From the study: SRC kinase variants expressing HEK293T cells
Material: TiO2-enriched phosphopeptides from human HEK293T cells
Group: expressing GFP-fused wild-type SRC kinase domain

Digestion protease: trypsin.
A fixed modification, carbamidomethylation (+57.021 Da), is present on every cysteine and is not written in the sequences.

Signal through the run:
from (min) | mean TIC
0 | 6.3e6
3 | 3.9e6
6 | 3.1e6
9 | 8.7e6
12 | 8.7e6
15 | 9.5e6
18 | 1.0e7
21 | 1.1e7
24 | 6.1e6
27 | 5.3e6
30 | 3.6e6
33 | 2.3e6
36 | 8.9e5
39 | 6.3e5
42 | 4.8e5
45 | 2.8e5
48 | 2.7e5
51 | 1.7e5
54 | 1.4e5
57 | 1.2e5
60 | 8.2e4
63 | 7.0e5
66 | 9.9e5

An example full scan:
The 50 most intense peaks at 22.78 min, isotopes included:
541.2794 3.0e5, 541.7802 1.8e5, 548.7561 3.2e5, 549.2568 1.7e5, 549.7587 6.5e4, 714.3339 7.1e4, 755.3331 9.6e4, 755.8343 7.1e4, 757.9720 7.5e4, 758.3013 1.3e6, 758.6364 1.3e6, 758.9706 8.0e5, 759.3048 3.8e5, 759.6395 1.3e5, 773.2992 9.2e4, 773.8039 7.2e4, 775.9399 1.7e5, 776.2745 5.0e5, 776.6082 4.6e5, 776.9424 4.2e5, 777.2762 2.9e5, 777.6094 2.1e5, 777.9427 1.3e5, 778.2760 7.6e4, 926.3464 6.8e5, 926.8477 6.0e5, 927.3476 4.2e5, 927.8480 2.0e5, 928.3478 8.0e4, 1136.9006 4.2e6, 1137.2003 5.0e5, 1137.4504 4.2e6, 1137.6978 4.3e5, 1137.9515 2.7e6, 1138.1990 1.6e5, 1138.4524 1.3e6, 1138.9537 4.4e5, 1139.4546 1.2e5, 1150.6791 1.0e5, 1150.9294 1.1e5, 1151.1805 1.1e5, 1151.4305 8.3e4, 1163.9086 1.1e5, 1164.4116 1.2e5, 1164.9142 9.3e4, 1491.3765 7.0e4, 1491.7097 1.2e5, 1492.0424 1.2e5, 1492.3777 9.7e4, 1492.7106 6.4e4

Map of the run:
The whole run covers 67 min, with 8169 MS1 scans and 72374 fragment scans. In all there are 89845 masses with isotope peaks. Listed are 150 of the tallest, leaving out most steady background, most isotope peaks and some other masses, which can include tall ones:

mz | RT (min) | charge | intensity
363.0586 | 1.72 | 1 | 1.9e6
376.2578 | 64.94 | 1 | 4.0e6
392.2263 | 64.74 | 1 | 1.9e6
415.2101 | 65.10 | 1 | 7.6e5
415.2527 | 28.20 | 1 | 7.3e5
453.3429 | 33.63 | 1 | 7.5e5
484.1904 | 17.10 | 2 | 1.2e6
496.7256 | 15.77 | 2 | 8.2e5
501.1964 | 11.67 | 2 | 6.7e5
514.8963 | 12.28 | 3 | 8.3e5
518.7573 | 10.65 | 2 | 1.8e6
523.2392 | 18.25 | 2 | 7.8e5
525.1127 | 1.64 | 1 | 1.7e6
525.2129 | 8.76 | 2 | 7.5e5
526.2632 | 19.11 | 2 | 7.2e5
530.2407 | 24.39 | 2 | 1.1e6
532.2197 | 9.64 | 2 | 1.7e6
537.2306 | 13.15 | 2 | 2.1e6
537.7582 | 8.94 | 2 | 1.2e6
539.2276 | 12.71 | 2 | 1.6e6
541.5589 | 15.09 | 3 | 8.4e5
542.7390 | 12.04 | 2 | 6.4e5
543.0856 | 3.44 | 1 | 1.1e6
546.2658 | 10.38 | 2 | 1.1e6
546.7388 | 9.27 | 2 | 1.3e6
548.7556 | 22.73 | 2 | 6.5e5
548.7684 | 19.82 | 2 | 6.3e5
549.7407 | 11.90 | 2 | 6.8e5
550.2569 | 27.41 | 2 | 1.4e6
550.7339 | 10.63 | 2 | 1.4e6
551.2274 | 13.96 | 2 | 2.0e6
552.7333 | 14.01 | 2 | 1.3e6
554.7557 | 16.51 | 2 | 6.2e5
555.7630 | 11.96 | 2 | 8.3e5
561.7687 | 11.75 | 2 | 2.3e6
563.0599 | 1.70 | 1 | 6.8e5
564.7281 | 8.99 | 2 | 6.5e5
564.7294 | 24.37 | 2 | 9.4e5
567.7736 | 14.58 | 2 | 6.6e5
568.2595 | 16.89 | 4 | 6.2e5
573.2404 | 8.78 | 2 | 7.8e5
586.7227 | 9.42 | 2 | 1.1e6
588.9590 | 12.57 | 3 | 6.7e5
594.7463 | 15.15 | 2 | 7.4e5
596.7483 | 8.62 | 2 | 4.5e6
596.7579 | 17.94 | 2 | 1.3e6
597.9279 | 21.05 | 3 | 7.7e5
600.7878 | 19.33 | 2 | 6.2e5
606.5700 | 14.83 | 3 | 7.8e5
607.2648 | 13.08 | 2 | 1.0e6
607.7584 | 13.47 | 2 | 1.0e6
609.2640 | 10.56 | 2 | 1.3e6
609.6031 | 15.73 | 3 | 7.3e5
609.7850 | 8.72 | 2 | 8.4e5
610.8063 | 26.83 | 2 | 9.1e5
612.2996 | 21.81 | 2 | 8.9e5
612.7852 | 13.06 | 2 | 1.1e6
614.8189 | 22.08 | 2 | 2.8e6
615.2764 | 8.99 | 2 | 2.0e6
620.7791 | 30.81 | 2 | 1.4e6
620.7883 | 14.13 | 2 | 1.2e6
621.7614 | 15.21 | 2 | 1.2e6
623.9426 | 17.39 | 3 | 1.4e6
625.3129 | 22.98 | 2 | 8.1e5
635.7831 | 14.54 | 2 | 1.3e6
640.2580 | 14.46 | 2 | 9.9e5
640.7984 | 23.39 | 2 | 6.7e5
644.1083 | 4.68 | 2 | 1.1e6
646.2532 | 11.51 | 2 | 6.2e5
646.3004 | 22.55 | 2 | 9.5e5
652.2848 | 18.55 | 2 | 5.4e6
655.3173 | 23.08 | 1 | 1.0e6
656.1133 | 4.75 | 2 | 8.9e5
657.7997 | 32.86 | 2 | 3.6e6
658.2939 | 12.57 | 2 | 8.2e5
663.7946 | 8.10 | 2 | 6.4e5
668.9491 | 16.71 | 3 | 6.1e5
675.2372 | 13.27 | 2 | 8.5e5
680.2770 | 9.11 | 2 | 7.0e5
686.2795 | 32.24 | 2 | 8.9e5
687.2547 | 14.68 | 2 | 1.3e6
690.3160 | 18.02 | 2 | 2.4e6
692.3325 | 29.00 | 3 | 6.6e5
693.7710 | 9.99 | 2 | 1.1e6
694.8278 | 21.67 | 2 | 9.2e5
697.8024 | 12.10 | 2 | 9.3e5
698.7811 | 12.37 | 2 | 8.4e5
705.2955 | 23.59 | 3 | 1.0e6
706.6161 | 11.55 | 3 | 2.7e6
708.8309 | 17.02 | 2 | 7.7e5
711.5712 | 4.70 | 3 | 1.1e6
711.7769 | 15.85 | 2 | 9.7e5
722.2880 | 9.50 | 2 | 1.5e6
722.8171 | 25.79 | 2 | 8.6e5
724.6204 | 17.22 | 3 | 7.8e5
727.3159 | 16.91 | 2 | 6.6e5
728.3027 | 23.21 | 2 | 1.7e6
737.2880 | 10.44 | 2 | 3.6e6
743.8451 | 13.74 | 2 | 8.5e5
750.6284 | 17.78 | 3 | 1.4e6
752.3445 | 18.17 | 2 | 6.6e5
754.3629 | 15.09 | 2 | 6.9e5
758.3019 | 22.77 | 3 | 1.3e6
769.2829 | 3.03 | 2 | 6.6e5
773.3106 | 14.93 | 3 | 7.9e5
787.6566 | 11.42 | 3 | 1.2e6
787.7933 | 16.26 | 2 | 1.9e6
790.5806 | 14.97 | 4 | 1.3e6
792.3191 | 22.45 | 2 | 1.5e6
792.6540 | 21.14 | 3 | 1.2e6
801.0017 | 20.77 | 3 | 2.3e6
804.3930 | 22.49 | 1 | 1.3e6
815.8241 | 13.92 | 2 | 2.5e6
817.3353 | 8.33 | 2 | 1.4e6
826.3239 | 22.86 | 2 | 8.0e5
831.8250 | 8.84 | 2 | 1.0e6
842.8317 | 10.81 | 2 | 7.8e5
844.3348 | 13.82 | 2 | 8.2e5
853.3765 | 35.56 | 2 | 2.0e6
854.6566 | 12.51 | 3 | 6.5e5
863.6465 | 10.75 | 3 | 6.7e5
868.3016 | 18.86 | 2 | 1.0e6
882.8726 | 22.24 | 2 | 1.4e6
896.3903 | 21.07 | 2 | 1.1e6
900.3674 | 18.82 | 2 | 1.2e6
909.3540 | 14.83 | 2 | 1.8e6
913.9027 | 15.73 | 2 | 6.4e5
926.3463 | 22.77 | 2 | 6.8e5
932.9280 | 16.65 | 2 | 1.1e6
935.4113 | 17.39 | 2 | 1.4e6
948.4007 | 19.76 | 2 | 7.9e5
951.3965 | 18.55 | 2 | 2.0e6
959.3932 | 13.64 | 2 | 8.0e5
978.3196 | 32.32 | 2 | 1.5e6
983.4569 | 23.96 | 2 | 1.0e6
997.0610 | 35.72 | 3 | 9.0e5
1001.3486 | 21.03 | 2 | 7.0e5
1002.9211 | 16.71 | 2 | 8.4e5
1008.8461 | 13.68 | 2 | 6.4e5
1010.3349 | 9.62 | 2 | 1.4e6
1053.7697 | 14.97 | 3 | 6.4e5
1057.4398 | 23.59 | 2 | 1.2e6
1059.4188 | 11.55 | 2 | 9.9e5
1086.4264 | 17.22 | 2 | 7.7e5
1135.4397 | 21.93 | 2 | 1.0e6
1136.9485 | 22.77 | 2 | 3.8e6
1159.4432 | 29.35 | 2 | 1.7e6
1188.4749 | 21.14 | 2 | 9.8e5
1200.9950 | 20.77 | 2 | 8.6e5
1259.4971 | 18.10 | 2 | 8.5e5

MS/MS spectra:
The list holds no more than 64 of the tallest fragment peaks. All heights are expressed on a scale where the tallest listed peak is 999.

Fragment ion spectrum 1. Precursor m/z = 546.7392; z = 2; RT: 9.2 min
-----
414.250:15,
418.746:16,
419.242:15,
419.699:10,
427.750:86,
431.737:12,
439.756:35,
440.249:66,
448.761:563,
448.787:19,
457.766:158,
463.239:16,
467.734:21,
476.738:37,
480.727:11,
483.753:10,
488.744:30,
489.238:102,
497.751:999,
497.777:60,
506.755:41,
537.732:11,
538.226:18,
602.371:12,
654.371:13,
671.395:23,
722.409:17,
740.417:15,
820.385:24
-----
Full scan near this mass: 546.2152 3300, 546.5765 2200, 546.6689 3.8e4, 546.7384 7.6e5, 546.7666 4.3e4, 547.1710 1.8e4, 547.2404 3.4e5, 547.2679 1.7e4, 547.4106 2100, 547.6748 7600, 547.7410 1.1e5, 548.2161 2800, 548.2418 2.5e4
Best hit: S[Phospho]RS[Phospho]ASLRR
Reliability: moderate
Also possible: S[Phospho]RSAS[Phospho]LRR [very weak]
Protein: Serine/arginine-rich splicing factor 7 (SRSF7, Q16629)
Peak assignments for the first candidate:
mz,ion
602.371,y5
463.239,y7²⁺
671.395,y6-H3PO4
414.250,y7-H3PO4²⁺
820.385,b7-H3PO4
497.751,precursor-H3PO4²⁺
537.732,precursor-H2O²⁺
538.226,precursor-NH3²⁺

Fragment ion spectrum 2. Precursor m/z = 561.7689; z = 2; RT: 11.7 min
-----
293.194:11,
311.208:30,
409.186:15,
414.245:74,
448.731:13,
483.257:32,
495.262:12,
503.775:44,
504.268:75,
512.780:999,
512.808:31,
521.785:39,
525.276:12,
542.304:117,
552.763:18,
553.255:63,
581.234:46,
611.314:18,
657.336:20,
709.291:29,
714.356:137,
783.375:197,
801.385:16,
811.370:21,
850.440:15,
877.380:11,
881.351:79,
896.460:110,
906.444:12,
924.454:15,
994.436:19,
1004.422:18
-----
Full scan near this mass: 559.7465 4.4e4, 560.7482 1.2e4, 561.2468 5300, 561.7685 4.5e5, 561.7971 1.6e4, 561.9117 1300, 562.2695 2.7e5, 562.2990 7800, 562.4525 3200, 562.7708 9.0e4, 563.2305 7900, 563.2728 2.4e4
Best hit: KLS[Phospho]GDQPAAR
Reliability: very strong
Protein: Treacle protein (TCOF1, Q13428)
Peak assignments:
mz,ion
414.245,y4
542.304,y5
657.336,y6
714.356,y7
881.351,y8
994.436,y9
409.186,b3
581.234,b5
709.291,b6
877.380,b8
525.276,y5-NH3
783.375,y8-H3PO4
896.460,y9-H3PO4
448.731,y9-H3PO4²⁺
311.208,b3-H3PO4
483.257,b5-H3PO4
611.314,b6-H3PO4
850.440,b9-H3PO4
512.780,precursor-H3PO4²⁺
552.763,precursor-H2O²⁺
553.255,precursor-NH3²⁺

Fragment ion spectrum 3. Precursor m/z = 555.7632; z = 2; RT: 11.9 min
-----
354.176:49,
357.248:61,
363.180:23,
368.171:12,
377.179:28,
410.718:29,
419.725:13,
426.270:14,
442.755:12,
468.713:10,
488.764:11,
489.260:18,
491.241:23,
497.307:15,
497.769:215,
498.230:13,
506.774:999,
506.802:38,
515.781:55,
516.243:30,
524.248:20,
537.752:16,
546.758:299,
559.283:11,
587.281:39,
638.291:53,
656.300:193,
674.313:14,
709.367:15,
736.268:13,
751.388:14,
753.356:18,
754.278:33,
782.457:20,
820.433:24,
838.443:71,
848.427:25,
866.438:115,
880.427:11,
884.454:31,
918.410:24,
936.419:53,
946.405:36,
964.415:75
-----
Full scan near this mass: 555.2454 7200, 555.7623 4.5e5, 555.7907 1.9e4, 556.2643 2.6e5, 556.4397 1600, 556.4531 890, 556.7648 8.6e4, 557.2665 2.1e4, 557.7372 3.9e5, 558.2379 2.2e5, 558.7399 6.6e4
Best hit: ETERAS[Phospho]PIK
Reliability: very strong
Protein: Microtubule-associated protein 4 (MAP4, P27816)
Peak assignments:
mz,ion
357.248,y3
524.248,y4
751.388,y6
880.427,y7
491.241,y8²⁺
516.243,b4
587.281,b5
754.278,b6
964.415,b8
426.270,y4-H3PO4
497.307,y5-H3PO4
782.457,y7-H3PO4
498.230,b4-H2O
656.300,b6-H3PO4
736.268,b6-H2O
753.356,b7-H3PO4
377.179,b7-H3PO4²⁺
866.438,b8-H3PO4
946.405,b8-H2O
559.283,a5
936.419,a8
506.774,precursor-H3PO4²⁺
546.758,precursor-H2O²⁺

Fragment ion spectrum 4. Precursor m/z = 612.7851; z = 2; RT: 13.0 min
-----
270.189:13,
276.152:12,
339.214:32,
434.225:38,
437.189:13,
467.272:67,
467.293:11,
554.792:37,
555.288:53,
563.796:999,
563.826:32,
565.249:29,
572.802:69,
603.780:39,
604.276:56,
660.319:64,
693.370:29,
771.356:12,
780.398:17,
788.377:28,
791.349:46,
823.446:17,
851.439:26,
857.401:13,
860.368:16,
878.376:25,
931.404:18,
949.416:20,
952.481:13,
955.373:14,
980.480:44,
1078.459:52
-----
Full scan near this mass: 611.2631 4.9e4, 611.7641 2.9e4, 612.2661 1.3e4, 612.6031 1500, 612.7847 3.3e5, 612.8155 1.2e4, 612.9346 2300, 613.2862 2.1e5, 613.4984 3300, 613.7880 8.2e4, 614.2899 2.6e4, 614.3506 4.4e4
Best hit: RLS[Phospho]QPESAEK
Reliability: very strong
Protein: Apoptotic chromatin condensation inducer in the nucleus (ACIN1, Q9UKV3)
Peak assignments:
mz,ion
276.152,y2
434.225,y4
660.319,y6
788.377,y7
955.373,y8
270.189,b2
437.189,b3
565.249,b4
791.349,b6
878.376,b7
949.416,b8
1078.459,b9
771.356,y7-NH3
857.401,y8-H3PO4
339.214,b3-H3PO4
467.272,b4-H3PO4
693.370,b6-H3PO4
780.398,b7-H3PO4
860.368,b7-H2O
851.439,b8-H3PO4
931.404,b8-H2O
980.480,b9-H3PO4
563.796,precursor-H3PO4²⁺
603.780,precursor-H2O²⁺
604.276,precursor-NH3²⁺

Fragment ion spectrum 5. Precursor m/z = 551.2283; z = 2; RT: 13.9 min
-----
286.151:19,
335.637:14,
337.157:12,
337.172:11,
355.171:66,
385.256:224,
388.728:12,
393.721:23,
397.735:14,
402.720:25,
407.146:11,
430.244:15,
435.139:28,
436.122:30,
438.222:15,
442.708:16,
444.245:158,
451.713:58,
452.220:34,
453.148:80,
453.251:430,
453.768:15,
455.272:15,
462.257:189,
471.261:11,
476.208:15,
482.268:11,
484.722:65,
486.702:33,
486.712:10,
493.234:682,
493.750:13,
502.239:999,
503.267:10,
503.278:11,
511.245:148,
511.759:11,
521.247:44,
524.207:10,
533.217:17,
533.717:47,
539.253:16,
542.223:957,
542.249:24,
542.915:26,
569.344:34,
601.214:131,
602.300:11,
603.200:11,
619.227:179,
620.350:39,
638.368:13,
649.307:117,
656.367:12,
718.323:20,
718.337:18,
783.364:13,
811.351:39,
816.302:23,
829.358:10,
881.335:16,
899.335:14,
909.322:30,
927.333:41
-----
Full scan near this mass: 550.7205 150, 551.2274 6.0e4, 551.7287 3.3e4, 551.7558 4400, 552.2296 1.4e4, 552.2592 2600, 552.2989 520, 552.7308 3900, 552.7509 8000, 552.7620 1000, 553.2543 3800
Best hit: ERS[Phospho]PS[Phospho]PLR
Reliability: very strong
Protein: Calcium-regulated heat-stable protein 1 (CARHSP1, Q9Y2V2)
Peak assignments:
mz,ion
385.256,y3
649.307,y5
816.302,y6
486.702,y7²⁺
286.151,b2
453.148,b3
927.333,b7
718.323,y6-H3PO4
355.171,b3-H3PO4
435.139,b3-H2O
436.122,b3-NH3
452.220,b4-H3PO4
619.227,b5-H3PO4
829.358,b7-H3PO4
909.322,b7-H2O
899.335,a7
502.239,precursor-H3PO4²⁺
542.223,precursor-H2O²⁺

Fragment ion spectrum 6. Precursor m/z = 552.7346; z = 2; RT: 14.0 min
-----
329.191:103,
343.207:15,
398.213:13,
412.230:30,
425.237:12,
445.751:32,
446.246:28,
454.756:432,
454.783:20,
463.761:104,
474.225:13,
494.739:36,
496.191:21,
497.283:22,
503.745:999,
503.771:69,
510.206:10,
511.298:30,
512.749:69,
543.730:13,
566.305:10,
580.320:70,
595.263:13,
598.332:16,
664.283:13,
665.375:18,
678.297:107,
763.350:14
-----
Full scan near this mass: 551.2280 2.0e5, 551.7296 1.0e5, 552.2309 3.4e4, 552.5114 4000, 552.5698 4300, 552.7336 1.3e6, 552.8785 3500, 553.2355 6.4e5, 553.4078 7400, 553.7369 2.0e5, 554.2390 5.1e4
Best hit: SRVS[Phospho]VS[Phospho]PGR
Reliability: very strong
Protein: Serine/arginine repetitive matrix protein 1 (SRRM1, Q8IYB3)
Peak assignments:
mz,ion
329.191,y3
496.191,y4
595.263,y5
343.207,b3
510.206,b4
398.213,y4-H3PO4
497.283,y5-H3PO4
664.283,y6-H3PO4
763.350,y7-H3PO4
412.230,b4-H3PO4
511.298,b5-H3PO4
678.297,b6-H3PO4
503.745,precursor-H3PO4²⁺
543.730,precursor-H2O²⁺

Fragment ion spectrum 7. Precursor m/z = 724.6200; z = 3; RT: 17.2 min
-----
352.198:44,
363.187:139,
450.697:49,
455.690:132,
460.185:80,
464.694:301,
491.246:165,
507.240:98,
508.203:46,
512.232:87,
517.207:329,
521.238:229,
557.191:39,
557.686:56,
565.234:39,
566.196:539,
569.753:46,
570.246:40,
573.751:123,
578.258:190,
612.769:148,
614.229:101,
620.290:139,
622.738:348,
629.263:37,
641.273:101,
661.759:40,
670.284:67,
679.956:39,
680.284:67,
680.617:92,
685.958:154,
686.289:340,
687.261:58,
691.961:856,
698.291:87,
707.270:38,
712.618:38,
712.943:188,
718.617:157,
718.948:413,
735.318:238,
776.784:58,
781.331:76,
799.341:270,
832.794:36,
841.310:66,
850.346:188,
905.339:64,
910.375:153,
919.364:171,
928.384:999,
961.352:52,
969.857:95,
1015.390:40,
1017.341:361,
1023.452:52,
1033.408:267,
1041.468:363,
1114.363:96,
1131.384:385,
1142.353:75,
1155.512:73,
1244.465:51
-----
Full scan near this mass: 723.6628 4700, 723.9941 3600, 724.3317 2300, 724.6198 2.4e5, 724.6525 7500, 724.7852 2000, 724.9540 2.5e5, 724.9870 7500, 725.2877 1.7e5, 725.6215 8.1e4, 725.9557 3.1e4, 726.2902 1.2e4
Best hit: TLHCEGTEINS[Phospho]DDEQESK
Reliability: very strong
Protein: Condensin complex subunit 3 (NCAPG, Q9BPX3)
Peak assignments:
mz,ion
363.187,y3
491.246,y4
620.290,y5
735.318,y6
850.346,y7
1017.341,y8
1131.384,y9
566.196,y9²⁺
1244.465,y10
622.738,y10²⁺
687.261,y11²⁺
352.198,b3
512.232,b4
641.273,b5
698.291,b6
799.341,b7
928.384,b8
464.694,b8²⁺
1041.468,b9
521.238,b9²⁺
1155.512,b10
578.258,b10²⁺
661.759,b11²⁺
776.784,b13²⁺
841.310,b14²⁺
905.339,b15²⁺
969.857,b16²⁺
919.364,y8-H3PO4
460.185,y8-H3PO4²⁺
1033.408,y9-H3PO4
1114.363,y9-NH3
517.207,y9-H3PO4²⁺
557.191,y9-H2O²⁺
557.686,y9-NH3²⁺
573.751,y10-H3PO4²⁺
614.229,y10-NH3²⁺
680.284,b6-H2O
781.331,b7-H2O
910.375,b8-H2O
455.690,b8-H2O²⁺
1023.452,b9-H2O
612.769,b11-H3PO4²⁺
670.284,b12-H3PO4²⁺
832.794,b14-NH3²⁺
961.352,b16-NH3²⁺
691.961,precursor-H3PO4³⁺
718.617,precursor-H2O³⁺
718.948,precursor-NH3³⁺

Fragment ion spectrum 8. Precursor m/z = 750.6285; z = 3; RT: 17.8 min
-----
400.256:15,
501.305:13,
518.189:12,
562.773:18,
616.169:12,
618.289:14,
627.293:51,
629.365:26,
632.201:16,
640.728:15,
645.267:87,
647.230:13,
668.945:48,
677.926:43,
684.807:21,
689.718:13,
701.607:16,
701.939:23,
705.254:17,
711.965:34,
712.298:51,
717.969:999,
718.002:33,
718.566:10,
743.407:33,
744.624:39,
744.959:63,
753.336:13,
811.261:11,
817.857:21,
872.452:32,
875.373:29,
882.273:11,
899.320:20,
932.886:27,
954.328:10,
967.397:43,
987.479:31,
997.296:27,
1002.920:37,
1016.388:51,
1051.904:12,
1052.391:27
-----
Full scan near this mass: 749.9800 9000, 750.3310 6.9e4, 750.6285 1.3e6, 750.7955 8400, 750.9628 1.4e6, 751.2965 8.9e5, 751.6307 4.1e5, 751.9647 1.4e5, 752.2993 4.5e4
Best hit: FAS[Phospho]DDEHDEHDENGATGPVK
Reliability: very strong
Protein: Lupus La protein (SSB, P05455)
Peak assignments:
mz,ion
400.256,y4
501.305,y5
629.365,y7
743.407,y8
872.452,y9
987.479,y10
562.773,y11²⁺
627.293,y12²⁺
684.807,y13²⁺
753.336,y14²⁺
817.857,y15²⁺
875.373,y16²⁺
932.886,y17²⁺
1016.388,y18²⁺
677.926,y18³⁺
1051.904,y19²⁺
701.607,y19³⁺
616.169,b5
882.273,b7
997.296,b8
632.201,b10²⁺
689.718,b11²⁺
811.261,b13²⁺
954.328,b17²⁺
1052.391,b19²⁺
618.289,y12-H2O²⁺
967.397,y18-H3PO4²⁺
1002.920,y19-H3PO4²⁺
518.189,b5-H3PO4
647.230,b6-H3PO4
899.320,b8-H3PO4
640.728,b11-H3PO4²⁺
705.254,b12-H3PO4²⁺
717.969,precursor-H3PO4³⁺
744.624,precursor-H2O³⁺
744.959,precursor-NH3³⁺
701.939,y19³⁺ 13C

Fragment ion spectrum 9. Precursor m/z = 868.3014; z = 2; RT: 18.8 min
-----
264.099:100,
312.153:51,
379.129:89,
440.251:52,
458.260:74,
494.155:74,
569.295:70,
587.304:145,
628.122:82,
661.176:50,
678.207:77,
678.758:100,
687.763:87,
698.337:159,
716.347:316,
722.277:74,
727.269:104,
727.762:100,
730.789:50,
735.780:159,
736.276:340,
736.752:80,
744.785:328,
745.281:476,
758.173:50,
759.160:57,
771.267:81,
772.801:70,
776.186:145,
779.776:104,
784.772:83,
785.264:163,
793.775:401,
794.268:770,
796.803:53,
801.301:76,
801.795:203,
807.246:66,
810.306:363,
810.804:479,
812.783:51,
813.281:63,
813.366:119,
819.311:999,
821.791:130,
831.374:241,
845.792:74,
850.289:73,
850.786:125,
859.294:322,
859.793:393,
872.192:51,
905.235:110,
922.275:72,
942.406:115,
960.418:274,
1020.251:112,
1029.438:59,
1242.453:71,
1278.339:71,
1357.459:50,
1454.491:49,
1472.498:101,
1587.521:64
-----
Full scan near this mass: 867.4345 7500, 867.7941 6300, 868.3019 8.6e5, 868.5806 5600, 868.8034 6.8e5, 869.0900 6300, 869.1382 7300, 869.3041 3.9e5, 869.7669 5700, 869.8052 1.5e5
Best hit: ESLKEEDES[Phospho]DDDNM
Reliability: very strong
Protein: Proteasome subunit alpha type-3 (PSMA3, P25788)
Peak assignments:
mz,ion
264.099,y2
379.129,y3
494.155,y4
776.186,y6
1020.251,y8
1278.339,y10
458.260,b4
587.304,b5
716.347,b6
831.374,b7
960.418,b8
1242.453,b10
1357.459,b11
1472.498,b12
736.752,b12²⁺
793.775,b13²⁺
678.207,y6-H3PO4
758.173,y6-H2O
759.160,y6-NH3
807.246,y7-H3PO4
922.275,y8-H3PO4
312.153,b3-H2O
440.251,b4-H2O
569.295,b5-H2O
698.337,b6-H2O
813.366,b7-H2O
942.406,b8-H2O
1029.438,b9-H3PO4
1454.491,b12-H2O
687.763,b12-H3PO4²⁺
744.785,b13-H3PO4²⁺
784.772,b13-H2O²⁺
785.264,b13-NH3²⁺
819.311,precursor-H3PO4²⁺
859.294,precursor-H2O²⁺
859.793,precursor-NH3²⁺
745.281,b13-H3PO4²⁺ 13C

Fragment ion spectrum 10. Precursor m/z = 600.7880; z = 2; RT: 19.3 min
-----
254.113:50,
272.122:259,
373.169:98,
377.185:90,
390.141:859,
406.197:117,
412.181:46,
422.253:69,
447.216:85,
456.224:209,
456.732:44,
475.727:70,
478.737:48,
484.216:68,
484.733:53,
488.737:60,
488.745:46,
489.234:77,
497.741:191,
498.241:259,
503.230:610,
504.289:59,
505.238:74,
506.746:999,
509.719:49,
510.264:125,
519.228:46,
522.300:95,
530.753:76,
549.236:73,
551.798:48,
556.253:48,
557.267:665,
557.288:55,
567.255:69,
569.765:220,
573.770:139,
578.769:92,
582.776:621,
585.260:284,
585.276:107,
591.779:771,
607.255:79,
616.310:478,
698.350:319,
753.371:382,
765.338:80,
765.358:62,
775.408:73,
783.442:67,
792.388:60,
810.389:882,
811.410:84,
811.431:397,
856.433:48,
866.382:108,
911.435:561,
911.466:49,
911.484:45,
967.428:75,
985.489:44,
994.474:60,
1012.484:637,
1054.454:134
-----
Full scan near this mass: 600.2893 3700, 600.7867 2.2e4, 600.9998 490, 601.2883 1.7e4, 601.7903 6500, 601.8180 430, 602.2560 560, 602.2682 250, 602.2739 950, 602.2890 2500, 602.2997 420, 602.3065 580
Best hit: STTTGHLIY[Phospho]K
Reliability: very strong
Protein: Elongation factor 1-alpha 1 (EEF1A1, P68104) (or a close relative)
Peak assignments:
mz,ion
390.141,y2
503.230,y3
616.310,y4
753.371,y5
377.185,y5²⁺
810.389,y6
911.435,y7
456.224,y7²⁺
1012.484,y8
506.746,y8²⁺
557.267,y9²⁺
585.260,b6
698.350,b7
811.431,b8
1054.454,b9
447.216,y7-H2O²⁺
994.474,y8-H2O
497.741,y8-H2O²⁺
498.241,y8-NH3²⁺
272.122,b3-H2O
373.169,b4-H2O
567.255,b6-H2O
551.798,precursor-H3PO4²⁺
591.779,precursor-H2O²⁺

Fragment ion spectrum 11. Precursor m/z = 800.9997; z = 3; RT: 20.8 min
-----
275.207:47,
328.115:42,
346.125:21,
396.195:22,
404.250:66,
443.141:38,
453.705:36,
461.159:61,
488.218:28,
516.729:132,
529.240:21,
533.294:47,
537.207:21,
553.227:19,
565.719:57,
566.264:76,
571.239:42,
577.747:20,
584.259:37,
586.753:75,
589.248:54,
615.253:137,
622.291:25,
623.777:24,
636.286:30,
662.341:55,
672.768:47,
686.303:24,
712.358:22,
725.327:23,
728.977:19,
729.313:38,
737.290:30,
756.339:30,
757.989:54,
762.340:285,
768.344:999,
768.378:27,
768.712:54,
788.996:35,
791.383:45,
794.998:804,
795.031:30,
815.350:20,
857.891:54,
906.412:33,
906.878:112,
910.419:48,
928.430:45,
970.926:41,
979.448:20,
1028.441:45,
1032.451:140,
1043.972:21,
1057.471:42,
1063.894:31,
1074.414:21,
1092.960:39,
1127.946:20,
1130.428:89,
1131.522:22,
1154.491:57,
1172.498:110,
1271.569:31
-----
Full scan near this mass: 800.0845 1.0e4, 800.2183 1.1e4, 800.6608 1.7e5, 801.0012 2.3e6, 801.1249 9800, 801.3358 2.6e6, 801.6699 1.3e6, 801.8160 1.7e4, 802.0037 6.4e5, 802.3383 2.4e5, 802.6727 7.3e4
Best hit: ESEDKPEIEDVGS[Phospho]DEEEEKK
Reliability: very strong
Protein: Heat shock protein HSP 90-alpha (HSP90AA1, P07900)
Peak assignments:
mz,ion
275.207,y2
404.250,y3
533.294,y4
662.341,y5
791.383,y6
396.195,y6²⁺
906.412,y7
453.705,y7²⁺
537.207,y8²⁺
1130.428,y9
565.719,y9²⁺
615.253,y10²⁺
672.768,y11²⁺
737.290,y12²⁺
906.878,y15²⁺
970.926,y16²⁺
1028.441,y17²⁺
1092.960,y18²⁺
728.977,y18³⁺
757.989,y19³⁺
346.125,b3
589.248,b5
686.303,b6
815.350,b7
928.430,b8
1057.471,b9
529.240,b9²⁺
1172.498,b10
586.753,b10²⁺
1271.569,b11
636.286,b11²⁺
1063.894,b18²⁺
1127.946,b19²⁺
488.218,y8-H3PO4²⁺
1032.451,y9-H3PO4
516.729,y9-H3PO4²⁺
1131.522,y10-H3PO4
566.264,y10-H3PO4²⁺
623.777,y11-H3PO4²⁺
857.891,y15-H3PO4²⁺
979.448,y17-H3PO4²⁺
1043.972,y18-H3PO4²⁺
328.115,b3-H2O
443.141,b4-H2O
571.239,b5-H2O
910.419,b8-H2O
1154.491,b10-H2O
577.747,b10-H2O²⁺
768.344,precursor-H3PO4³⁺
794.998,precursor-H2O³⁺
584.259,internal-PEIED
729.313,y18³⁺ 13C

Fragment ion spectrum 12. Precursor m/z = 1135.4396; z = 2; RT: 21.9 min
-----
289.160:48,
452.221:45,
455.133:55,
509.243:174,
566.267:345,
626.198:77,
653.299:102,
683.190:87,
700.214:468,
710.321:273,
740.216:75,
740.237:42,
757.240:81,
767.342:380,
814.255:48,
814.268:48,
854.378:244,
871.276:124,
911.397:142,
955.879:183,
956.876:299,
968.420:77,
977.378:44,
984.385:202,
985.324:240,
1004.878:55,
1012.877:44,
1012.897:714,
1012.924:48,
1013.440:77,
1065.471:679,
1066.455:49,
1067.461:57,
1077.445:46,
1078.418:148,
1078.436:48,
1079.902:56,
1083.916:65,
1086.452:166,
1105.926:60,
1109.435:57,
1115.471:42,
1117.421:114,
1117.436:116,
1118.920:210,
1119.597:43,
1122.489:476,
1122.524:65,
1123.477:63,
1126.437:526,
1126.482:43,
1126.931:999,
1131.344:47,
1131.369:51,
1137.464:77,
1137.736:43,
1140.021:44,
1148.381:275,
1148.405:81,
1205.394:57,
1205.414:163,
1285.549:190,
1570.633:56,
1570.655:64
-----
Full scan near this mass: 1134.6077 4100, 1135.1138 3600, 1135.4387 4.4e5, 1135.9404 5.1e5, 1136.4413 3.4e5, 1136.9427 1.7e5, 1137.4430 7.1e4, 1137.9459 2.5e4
Best hit: NMGGPY[Phospho]GGGNYGPGGSGGSGGYGGR
Reliability: very strong
Protein: Heterogeneous nuclear ribonucleoproteins A2/B1 (HNRNPA2B1, P22626)
Peak assignments:
mz,ion
289.160,y3
452.221,y4
509.243,y5
566.267,y6
653.299,y7
710.321,y8
767.342,y9
854.378,y10
911.397,y11
968.420,y12
1065.471,y13
1122.489,y14
1285.549,y15
1570.655,y19
955.879,y21²⁺
984.385,y22²⁺
1012.897,y23²⁺
1078.418,y24²⁺
700.214,b6
757.240,b7
814.255,b8
871.276,b9
985.324,b10
1148.381,b11
1205.414,b12
683.190,b6-NH3
740.216,b7-NH3
1131.369,b11-NH3
1086.452,precursor-H3PO4²⁺
1126.437,precursor-H2O²⁺
1126.931,precursor-NH3²⁺
455.133,internal-GGPY[Phospho]
626.198,internal-PY[Phospho]GGGN

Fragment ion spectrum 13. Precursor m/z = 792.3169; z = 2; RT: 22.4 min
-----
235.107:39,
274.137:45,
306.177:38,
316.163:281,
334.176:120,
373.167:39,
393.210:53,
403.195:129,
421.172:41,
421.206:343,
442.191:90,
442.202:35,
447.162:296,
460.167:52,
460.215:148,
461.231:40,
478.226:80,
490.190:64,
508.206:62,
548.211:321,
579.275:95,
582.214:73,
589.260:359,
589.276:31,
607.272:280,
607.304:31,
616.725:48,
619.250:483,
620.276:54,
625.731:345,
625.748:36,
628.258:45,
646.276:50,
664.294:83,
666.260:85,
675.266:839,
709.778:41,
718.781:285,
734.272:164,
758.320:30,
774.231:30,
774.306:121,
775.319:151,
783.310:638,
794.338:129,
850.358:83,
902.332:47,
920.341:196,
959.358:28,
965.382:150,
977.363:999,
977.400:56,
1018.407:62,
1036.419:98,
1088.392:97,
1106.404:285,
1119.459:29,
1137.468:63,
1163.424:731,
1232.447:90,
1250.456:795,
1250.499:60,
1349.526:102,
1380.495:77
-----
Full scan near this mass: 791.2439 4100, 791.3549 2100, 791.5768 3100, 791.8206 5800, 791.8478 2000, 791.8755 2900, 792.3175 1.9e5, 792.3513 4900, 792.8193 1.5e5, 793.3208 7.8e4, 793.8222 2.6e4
Best hit: FSVSGEGEGDATY[Phospho]GK
Reliability: very strong
Protein: Green fluorescent protein (GFP, P42212, Aequorea victoria)
Peak assignments:
mz,ion
447.162,y3
548.211,y4
619.250,y5
734.272,y6
920.341,y8
977.363,y9
1106.404,y10
1163.424,y11
582.214,y11²⁺
1250.456,y12
625.731,y12²⁺
1349.526,y13
675.266,y13²⁺
718.781,y14²⁺
235.107,b2
334.176,b3
421.206,b4
478.226,b5
607.272,b6
664.294,b7
850.358,b9
965.382,b10
1036.419,b11
1137.468,b12
1380.495,b13
902.332,y8-H2O
959.358,y9-H2O
1088.392,y10-H2O
1232.447,y12-H2O
616.725,y12-H2O²⁺
666.260,y13-H2O²⁺
709.778,y14-H2O²⁺
316.163,b3-H2O
403.195,b4-H2O
460.215,b5-H2O
589.260,b6-H2O
646.276,b7-H2O
775.319,b8-H2O
1018.407,b11-H2O
1119.459,b12-H2O
306.177,a3
393.210,a4
579.275,a6
783.310,precursor-H2O²⁺
274.137,internal-SVS

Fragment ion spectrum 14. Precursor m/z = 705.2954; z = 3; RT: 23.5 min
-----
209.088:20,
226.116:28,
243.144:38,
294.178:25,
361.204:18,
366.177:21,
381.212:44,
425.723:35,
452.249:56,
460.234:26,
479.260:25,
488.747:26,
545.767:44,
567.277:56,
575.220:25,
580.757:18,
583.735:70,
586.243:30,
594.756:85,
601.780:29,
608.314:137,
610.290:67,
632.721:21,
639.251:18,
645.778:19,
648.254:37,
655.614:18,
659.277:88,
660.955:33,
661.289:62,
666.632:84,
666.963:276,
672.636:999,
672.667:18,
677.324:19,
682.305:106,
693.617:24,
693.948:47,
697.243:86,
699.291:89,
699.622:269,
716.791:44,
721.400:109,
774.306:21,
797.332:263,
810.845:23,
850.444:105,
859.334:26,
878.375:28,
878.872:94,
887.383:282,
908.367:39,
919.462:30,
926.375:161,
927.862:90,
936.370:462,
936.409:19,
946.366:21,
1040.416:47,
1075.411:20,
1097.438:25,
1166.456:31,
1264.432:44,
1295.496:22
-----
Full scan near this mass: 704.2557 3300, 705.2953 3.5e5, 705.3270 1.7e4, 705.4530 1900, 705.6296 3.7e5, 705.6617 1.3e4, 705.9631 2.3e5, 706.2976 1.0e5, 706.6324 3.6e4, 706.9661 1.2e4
Best hit: NKPGPNIES[Phospho]GNEDDDASFK
Reliability: very strong
Protein: Eukaryotic translation initiation factor 5B (EIF5B, O60841)
Peak assignments:
mz,ion
294.178,y2
381.212,y3
452.249,y4
567.277,y5
682.305,y6
797.332,y7
926.375,y8
1040.416,y9
1097.438,y10
1264.432,y11
632.721,y11²⁺
697.243,y12²⁺
859.334,y15²⁺
936.370,y17²⁺
243.144,b2
608.314,b6
721.400,b7
361.204,b7²⁺
850.444,b8
425.723,b8²⁺
594.756,b11²⁺
659.277,b12²⁺
716.791,b13²⁺
774.306,b14²⁺
908.367,y8-H2O
1166.456,y11-H3PO4
583.735,y11-H3PO4²⁺
1295.496,y12-H3PO4
648.254,y12-H3PO4²⁺
887.383,y17-H3PO4²⁺
927.862,y17-NH3²⁺
226.116,b2-NH3
919.462,b9-H3PO4
460.234,b9-H3PO4²⁺
488.747,b10-H3PO4²⁺
545.767,b11-H3PO4²⁺
586.243,b11-NH3²⁺
610.290,b12-H3PO4²⁺
672.636,precursor-H3PO4³⁺
699.291,precursor-H2O³⁺
699.622,precursor-NH3³⁺
366.177,internal-PGPN
479.260,internal-PGPNI

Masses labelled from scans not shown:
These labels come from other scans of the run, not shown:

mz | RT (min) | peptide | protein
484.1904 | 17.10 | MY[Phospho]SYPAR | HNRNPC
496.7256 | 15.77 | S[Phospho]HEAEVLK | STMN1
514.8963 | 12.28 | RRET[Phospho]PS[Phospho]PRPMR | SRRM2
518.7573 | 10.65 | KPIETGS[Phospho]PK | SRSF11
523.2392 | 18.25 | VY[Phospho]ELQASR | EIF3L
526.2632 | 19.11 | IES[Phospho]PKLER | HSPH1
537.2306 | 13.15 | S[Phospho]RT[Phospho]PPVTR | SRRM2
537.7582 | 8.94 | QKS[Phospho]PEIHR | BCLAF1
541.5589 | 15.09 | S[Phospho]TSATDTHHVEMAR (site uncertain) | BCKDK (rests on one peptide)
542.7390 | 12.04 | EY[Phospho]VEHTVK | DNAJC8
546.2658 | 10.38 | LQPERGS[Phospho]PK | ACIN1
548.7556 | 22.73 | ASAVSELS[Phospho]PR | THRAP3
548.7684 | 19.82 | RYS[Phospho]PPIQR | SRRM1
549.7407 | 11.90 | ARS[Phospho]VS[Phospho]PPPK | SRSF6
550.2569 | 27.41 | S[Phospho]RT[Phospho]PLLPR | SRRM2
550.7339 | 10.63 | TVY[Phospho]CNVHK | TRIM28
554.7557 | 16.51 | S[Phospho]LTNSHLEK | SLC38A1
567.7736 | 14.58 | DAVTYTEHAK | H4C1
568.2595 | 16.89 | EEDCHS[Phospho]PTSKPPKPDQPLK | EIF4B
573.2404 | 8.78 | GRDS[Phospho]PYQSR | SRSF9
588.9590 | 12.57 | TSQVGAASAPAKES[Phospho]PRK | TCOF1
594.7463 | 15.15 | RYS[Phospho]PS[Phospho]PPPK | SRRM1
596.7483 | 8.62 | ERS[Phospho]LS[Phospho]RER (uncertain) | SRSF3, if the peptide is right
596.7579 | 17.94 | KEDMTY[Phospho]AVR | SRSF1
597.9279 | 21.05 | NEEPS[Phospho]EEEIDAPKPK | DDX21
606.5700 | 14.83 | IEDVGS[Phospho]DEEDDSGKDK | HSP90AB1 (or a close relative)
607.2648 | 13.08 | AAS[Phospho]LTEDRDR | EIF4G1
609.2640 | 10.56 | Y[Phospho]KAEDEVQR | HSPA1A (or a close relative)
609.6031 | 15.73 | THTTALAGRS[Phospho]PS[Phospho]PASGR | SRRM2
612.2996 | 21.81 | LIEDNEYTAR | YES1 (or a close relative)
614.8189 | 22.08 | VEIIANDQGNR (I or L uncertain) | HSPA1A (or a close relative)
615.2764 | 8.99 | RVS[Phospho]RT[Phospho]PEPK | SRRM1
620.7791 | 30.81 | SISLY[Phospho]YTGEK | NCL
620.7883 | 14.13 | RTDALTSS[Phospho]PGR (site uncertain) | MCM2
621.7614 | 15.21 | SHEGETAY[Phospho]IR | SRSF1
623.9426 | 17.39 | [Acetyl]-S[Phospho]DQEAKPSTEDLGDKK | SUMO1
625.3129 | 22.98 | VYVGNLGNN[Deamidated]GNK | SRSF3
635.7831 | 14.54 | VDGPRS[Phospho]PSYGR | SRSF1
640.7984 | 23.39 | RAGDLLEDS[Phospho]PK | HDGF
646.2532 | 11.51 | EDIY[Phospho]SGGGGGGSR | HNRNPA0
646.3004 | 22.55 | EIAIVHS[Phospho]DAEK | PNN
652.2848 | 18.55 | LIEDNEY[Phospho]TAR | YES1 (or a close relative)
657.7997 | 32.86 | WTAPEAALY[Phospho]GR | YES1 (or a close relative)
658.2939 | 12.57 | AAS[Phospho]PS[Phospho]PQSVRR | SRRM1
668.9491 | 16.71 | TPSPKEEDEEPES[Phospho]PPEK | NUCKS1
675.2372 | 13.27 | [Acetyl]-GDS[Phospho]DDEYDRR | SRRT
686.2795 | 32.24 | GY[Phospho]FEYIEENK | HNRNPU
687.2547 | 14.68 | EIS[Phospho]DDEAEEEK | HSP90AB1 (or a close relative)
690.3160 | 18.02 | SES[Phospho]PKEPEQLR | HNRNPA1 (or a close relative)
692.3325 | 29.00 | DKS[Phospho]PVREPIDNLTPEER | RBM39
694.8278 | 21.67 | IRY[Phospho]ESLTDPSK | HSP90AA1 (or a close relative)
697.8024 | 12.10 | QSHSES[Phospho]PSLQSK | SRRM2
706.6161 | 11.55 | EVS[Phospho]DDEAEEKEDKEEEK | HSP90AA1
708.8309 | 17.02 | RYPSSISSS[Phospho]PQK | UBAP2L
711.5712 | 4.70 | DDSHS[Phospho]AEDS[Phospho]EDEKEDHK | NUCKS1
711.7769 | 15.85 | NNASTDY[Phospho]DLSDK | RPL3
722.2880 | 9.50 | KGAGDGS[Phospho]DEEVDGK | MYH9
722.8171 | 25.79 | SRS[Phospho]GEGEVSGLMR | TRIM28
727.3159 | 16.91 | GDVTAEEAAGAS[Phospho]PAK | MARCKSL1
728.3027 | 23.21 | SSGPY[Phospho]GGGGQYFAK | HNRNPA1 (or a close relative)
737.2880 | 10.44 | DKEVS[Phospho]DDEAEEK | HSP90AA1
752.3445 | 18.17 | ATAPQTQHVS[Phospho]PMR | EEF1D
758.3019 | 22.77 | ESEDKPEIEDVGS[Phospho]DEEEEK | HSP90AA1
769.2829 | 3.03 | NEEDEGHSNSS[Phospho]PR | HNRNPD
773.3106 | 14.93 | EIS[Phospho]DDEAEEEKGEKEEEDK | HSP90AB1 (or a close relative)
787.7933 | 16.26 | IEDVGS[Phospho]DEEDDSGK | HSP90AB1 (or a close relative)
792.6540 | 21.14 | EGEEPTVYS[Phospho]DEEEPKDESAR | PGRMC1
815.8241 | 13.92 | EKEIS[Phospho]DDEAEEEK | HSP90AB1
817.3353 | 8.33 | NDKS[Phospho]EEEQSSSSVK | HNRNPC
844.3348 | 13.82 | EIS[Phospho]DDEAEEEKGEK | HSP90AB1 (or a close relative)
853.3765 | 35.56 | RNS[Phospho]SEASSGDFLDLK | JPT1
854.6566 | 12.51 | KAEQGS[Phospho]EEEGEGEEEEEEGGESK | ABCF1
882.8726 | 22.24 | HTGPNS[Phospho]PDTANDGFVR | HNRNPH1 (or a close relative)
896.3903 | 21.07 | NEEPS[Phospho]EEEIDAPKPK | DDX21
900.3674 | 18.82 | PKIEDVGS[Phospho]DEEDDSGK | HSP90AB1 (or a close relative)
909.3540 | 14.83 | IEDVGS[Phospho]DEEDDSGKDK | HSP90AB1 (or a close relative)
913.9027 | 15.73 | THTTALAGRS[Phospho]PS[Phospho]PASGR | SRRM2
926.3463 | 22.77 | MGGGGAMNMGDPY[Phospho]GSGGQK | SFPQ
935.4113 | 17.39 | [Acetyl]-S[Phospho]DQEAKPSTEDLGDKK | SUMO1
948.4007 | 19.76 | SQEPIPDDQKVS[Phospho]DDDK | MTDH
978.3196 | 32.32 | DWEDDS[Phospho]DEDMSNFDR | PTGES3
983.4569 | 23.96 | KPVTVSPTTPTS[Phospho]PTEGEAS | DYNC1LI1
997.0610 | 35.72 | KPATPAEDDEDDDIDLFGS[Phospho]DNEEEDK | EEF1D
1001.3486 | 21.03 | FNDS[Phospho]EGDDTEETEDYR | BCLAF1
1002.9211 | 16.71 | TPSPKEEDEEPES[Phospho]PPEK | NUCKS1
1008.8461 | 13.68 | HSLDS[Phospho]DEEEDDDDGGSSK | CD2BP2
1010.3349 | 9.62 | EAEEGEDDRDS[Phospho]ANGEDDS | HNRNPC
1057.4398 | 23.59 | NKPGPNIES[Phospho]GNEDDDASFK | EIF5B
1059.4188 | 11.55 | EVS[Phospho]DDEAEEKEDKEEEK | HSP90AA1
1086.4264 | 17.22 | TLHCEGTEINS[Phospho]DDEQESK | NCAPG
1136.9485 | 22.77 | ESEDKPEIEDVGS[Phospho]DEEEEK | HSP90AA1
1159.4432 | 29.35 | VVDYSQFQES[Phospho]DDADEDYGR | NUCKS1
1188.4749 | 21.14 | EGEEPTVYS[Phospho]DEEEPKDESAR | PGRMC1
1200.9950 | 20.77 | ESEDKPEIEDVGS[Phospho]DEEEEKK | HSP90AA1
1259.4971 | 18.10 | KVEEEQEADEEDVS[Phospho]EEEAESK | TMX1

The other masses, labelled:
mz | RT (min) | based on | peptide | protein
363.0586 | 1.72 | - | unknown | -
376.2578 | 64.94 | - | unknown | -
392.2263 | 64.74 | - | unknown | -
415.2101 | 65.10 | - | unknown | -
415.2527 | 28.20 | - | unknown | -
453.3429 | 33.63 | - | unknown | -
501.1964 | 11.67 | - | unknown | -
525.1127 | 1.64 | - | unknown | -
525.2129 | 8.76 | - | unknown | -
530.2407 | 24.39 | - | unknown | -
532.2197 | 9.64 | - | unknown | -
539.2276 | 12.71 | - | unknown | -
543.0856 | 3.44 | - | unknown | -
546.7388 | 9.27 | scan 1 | S[Phospho]RS[Phospho]ASLRR (site uncertain) | SRSF7
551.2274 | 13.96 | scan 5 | ERS[Phospho]PS[Phospho]PLR | CARHSP1
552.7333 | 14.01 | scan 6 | SRVS[Phospho]VS[Phospho]PGR | SRRM1
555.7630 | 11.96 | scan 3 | ETERAS[Phospho]PIK | MAP4
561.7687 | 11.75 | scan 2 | KLS[Phospho]GDQPAAR | TCOF1
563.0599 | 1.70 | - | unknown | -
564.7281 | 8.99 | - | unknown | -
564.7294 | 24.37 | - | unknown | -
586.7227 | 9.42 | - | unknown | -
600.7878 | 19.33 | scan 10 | STTTGHLIY[Phospho]K | EEF1A1 (or a close relative)
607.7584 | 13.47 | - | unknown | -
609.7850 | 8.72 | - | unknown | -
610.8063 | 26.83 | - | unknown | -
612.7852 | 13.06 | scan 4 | RLS[Phospho]QPESAEK | ACIN1
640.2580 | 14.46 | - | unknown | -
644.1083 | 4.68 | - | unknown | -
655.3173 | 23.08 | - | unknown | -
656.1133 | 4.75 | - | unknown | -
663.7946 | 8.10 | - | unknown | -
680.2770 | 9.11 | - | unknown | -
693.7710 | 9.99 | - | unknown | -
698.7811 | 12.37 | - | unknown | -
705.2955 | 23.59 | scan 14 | NKPGPNIES[Phospho]GNEDDDASFK | EIF5B
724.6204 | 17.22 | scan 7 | TLHCEGTEINS[Phospho]DDEQESK | NCAPG
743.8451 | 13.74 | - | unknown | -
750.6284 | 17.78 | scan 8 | FAS[Phospho]DDEHDEHDENGATGPVK | SSB
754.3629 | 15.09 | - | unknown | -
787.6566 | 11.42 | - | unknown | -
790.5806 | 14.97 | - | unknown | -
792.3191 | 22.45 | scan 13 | FSVSGEGEGDATY[Phospho]GK | GFP
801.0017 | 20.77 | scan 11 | ESEDKPEIEDVGS[Phospho]DEEEEKK | HSP90AA1
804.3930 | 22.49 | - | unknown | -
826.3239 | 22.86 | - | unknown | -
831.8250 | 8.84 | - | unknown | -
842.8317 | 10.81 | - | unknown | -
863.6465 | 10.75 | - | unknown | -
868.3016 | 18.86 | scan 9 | ESLKEEDES[Phospho]DDDNM | PSMA3
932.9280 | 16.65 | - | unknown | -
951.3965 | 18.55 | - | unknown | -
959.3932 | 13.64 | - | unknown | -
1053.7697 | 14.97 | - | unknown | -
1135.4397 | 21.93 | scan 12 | NMGGPY[Phospho]GGGNYGPGGSGGSGGYGGR | HNRNPA2B1

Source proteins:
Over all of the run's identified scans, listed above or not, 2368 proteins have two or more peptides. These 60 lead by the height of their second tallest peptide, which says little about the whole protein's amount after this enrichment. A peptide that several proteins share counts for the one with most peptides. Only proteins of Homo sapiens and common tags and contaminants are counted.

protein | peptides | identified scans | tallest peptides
Heat shock protein HSP 90-alpha (HSP90AA1, P07900) | 58 | 234 | 3.8e6 3.6e6 2.7e6
Tyrosine-protein kinase Yes (YES1, P07947) (or a close relative) | 7 | 42 | 5.4e6 3.6e6 2.2e5
Heat shock protein HSP 90-beta (HSP90AB1, P08238) | 31 | 139 | 2.5e6 1.9e6 1.8e6
Serine/arginine repetitive matrix protein 2 (SRRM2, Q9UQ35) | 110 | 433 | 2.1e6 1.7e6 1.4e6
Heterogeneous nuclear ribonucleoprotein A1 (HNRNPA1, P09651) | 11 | 53 | 2.4e6 1.7e6 4.1e5
Heterogeneous nuclear ribonucleoproteins C1/C2 (HNRNPC, P07910) | 22 | 84 | 1.4e6 1.4e6 1.2e6
Serine/arginine repetitive matrix protein 1 (SRRM1, Q8IYB3) | 48 | 214 | 2.0e6 1.3e6 8.2e5
Heat shock 70 kDa protein 1A (HSPA1A, P0DMV8) | 20 | 78 | 2.8e6 1.3e6 5.4e5
Serine/arginine-rich splicing factor 1 (SRSF1, Q07955) | 15 | 62 | 1.3e6 1.3e6 1.2e6
Calnexin (CANX, P27824) | 16 | 139 | 2.5e6 1.2e6 7.5e5
Bcl-2-associated transcription factor 1 (BCLAF1, Q9NYF8) | 35 | 99 | 1.5e6 1.2e6 8.9e5
DNA replication licensing factor MCM2 (MCM2, P49736) | 13 | 65 | 1.4e6 1.2e6 4.7e5
Nuclear ubiquitous casein and cyclin-dependent kinase substrate 1 (NUCKS1, Q9H1E3) | 18 | 133 | 1.7e6 1.1e6 8.4e5
Apoptotic chromatin condensation inducer in the nucleus (ACIN1, Q9UKV3) | 19 | 41 | 1.1e6 1.1e6 4.8e5
Transcription intermediary factor 1-beta (TRIM28, Q13263) | 16 | 50 | 1.4e6 8.6e5 3.1e5
Serine/arginine-rich splicing factor 3 (SRSF3, P84103) | 4 | 19 | 4.5e6 8.1e5 4.9e4
Eukaryotic translation initiation factor 5B (EIF5B, O60841) | 18 | 56 | 1.2e6 7.3e5 2.9e5
Treacle protein (TCOF1, Q13428) | 21 | 48 | 2.3e6 6.7e5 2.2e5
Elongation factor 1-delta (EEF1D, P29692) | 16 | 73 | 9.0e5 6.6e5 4.4e4
Serine/arginine-rich splicing factor 6 (SRSF6, Q13247) | 10 | 28 | 6.8e5 6.0e5 7.6e4
Histone H4 (H4C1, P62805) | 6 | 27 | 6.6e5 5.8e5 4.3e5
ATP-binding cassette sub-family F member 1 (ABCF1, Q8NE71) | 21 | 62 | 6.5e5 5.6e5 9.5e4
Splicing factor, proline- and glutamine-rich (SFPQ, P23246) | 13 | 86 | 6.8e5 5.4e5 2.4e5
Serine/arginine-rich splicing factor 7 (SRSF7, Q16629) | 8 | 23 | 1.3e6 5.3e5 1.3e5
Zinc finger Ran-binding domain-containing protein 2 (ZRANB2, O95218) | 13 | 49 | 6.1e5 4.9e5 2.6e5
Nucleolar RNA helicase 2 (DDX21, Q9NR30) | 22 | 57 | 1.1e6 4.2e5 3.5e5
Green fluorescent protein (GFP, P42212, Aequorea victoria) | 11 | 71 | 1.5e6 4.1e5 3.3e5
Transformer-2 protein homolog alpha (TRA2A, Q13595) | 12 | 28 | 5.9e5 4.1e5 3.0e5
Pinin (PNN, Q9H307) | 11 | 30 | 9.5e5 4.0e5 2.1e5
Heterogeneous nuclear ribonucleoprotein K (HNRNPK, P61978) | 16 | 57 | 4.7e5 3.6e5 2.4e5
Vimentin (VIM, P08670) | 23 | 78 | 2.6e6 3.4e5 1.7e5
Protein LYRIC (MTDH, Q86UE4) | 6 | 20 | 7.9e5 3.4e5 8.3e4
Zinc finger CCCH domain-containing protein 13 (ZC3H13, Q5T200) | 24 | 57 | 5.8e5 3.3e5 6.1e4
Myristoylated alanine-rich C-kinase substrate (MARCKS, P29966) | 10 | 64 | 5.8e5 3.1e5 1.3e5
Hepatoma-derived growth factor-related protein 2 (HDGFL2, Q7Z4V5) | 10 | 30 | 3.4e5 3.0e5 1.8e5
Serine/arginine-rich splicing factor 2 (SRSF2, Q01130) | 6 | 20 | 4.4e5 3.0e5 1.1e4
HIRA-interacting protein 3 (HIRIP3, Q9BW71) | 15 | 46 | 3.7e5 2.9e5 1.5e5
RNA-binding protein 4 (RBM4, Q9BWF3) | 8 | 26 | 5.8e5 2.9e5 1.8e5
Actin, cytoplasmic 2 (ACTG1, P63261) | 17 | 69 | 3.6e5 2.8e5 2.6e5
Elongation factor 1-alpha 1 (EEF1A1, P68104) (or a close relative) | 13 | 37 | 6.2e5 2.7e5 1.1e5
Tubulin beta chain (TUBB, P07437) | 20 | 61 | 2.6e5 2.6e5 1.5e5
Heterogeneous nuclear ribonucleoprotein H (HNRNPH1, P31943) | 15 | 43 | 1.4e6 2.6e5 1.1e5
Serine/threonine-protein kinase PRP4 homolog (PRP4K, Q13523) | 13 | 28 | 3.4e5 2.6e5 2.0e5
Serine/arginine-rich splicing factor 11 (SRSF11, Q05519) | 6 | 28 | 1.8e6 2.6e5 1.3e5
Hepatoma-derived growth factor (HDGF, P51858) | 11 | 23 | 6.7e5 2.6e5 3.7e4
Heterogeneous nuclear ribonucleoproteins A2/B1 (HNRNPA2B1, P22626) | 19 | 107 | 1.0e6 2.5e5 2.2e5
La-related protein 1 (LARP1, Q6PKG0) | 8 | 21 | 2.7e5 2.5e5 8.3e4
Stathmin (STMN1, P16949) | 7 | 17 | 8.2e5 2.5e5 3.3e4
Histone H2B type F-S (H2BC12L, P57053) | 6 | 31 | 4.7e5 2.4e5 9.5e4
Thyroid hormone receptor-associated protein 3 (THRAP3, Q9Y2W1) | 28 | 92 | 6.5e5 2.3e5 2.1e5
Telomere-associated protein RIF1 (RIF1, Q5UIP0) | 22 | 47 | 2.5e5 2.3e5 4.1e4
17S U2 SnRNP complex component HTATSF1 (HTATSF1, O43719) | 20 | 39 | 4.4e5 2.3e5 1.1e5
Myosin-9 (MYH9, P35579) | 25 | 53 | 1.5e6 2.2e5 4.2e4
Serine/arginine-rich splicing factor 9 (SRSF9, Q13242) | 15 | 49 | 7.8e5 2.2e5 1.9e5
Nucleolin (NCL, P19338) | 19 | 41 | 1.4e6 2.2e5 1.9e5
Tyrosine-protein kinase BAZ1B (BAZ1B, Q9UIG0) | 12 | 31 | 4.4e5 2.2e5 8.4e4
RNA-binding protein 25 (RBM25, P49756) | 12 | 26 | 2.8e5 2.2e5 1.9e4
26S proteasome non-ATPase regulatory subunit 2 (PSMD2, Q13200) | 8 | 21 | 2.2e5 2.2e5 2.3e4
Peptidyl-prolyl cis-trans isomerase G (PPIG, Q13427) | 8 | 30 | 2.3e5 2.1e5 9.0e4
Coiled-coil domain-containing protein 86 (CCDC86, Q9H6F5) | 8 | 51 | 2.4e5 2.0e5 1.1e5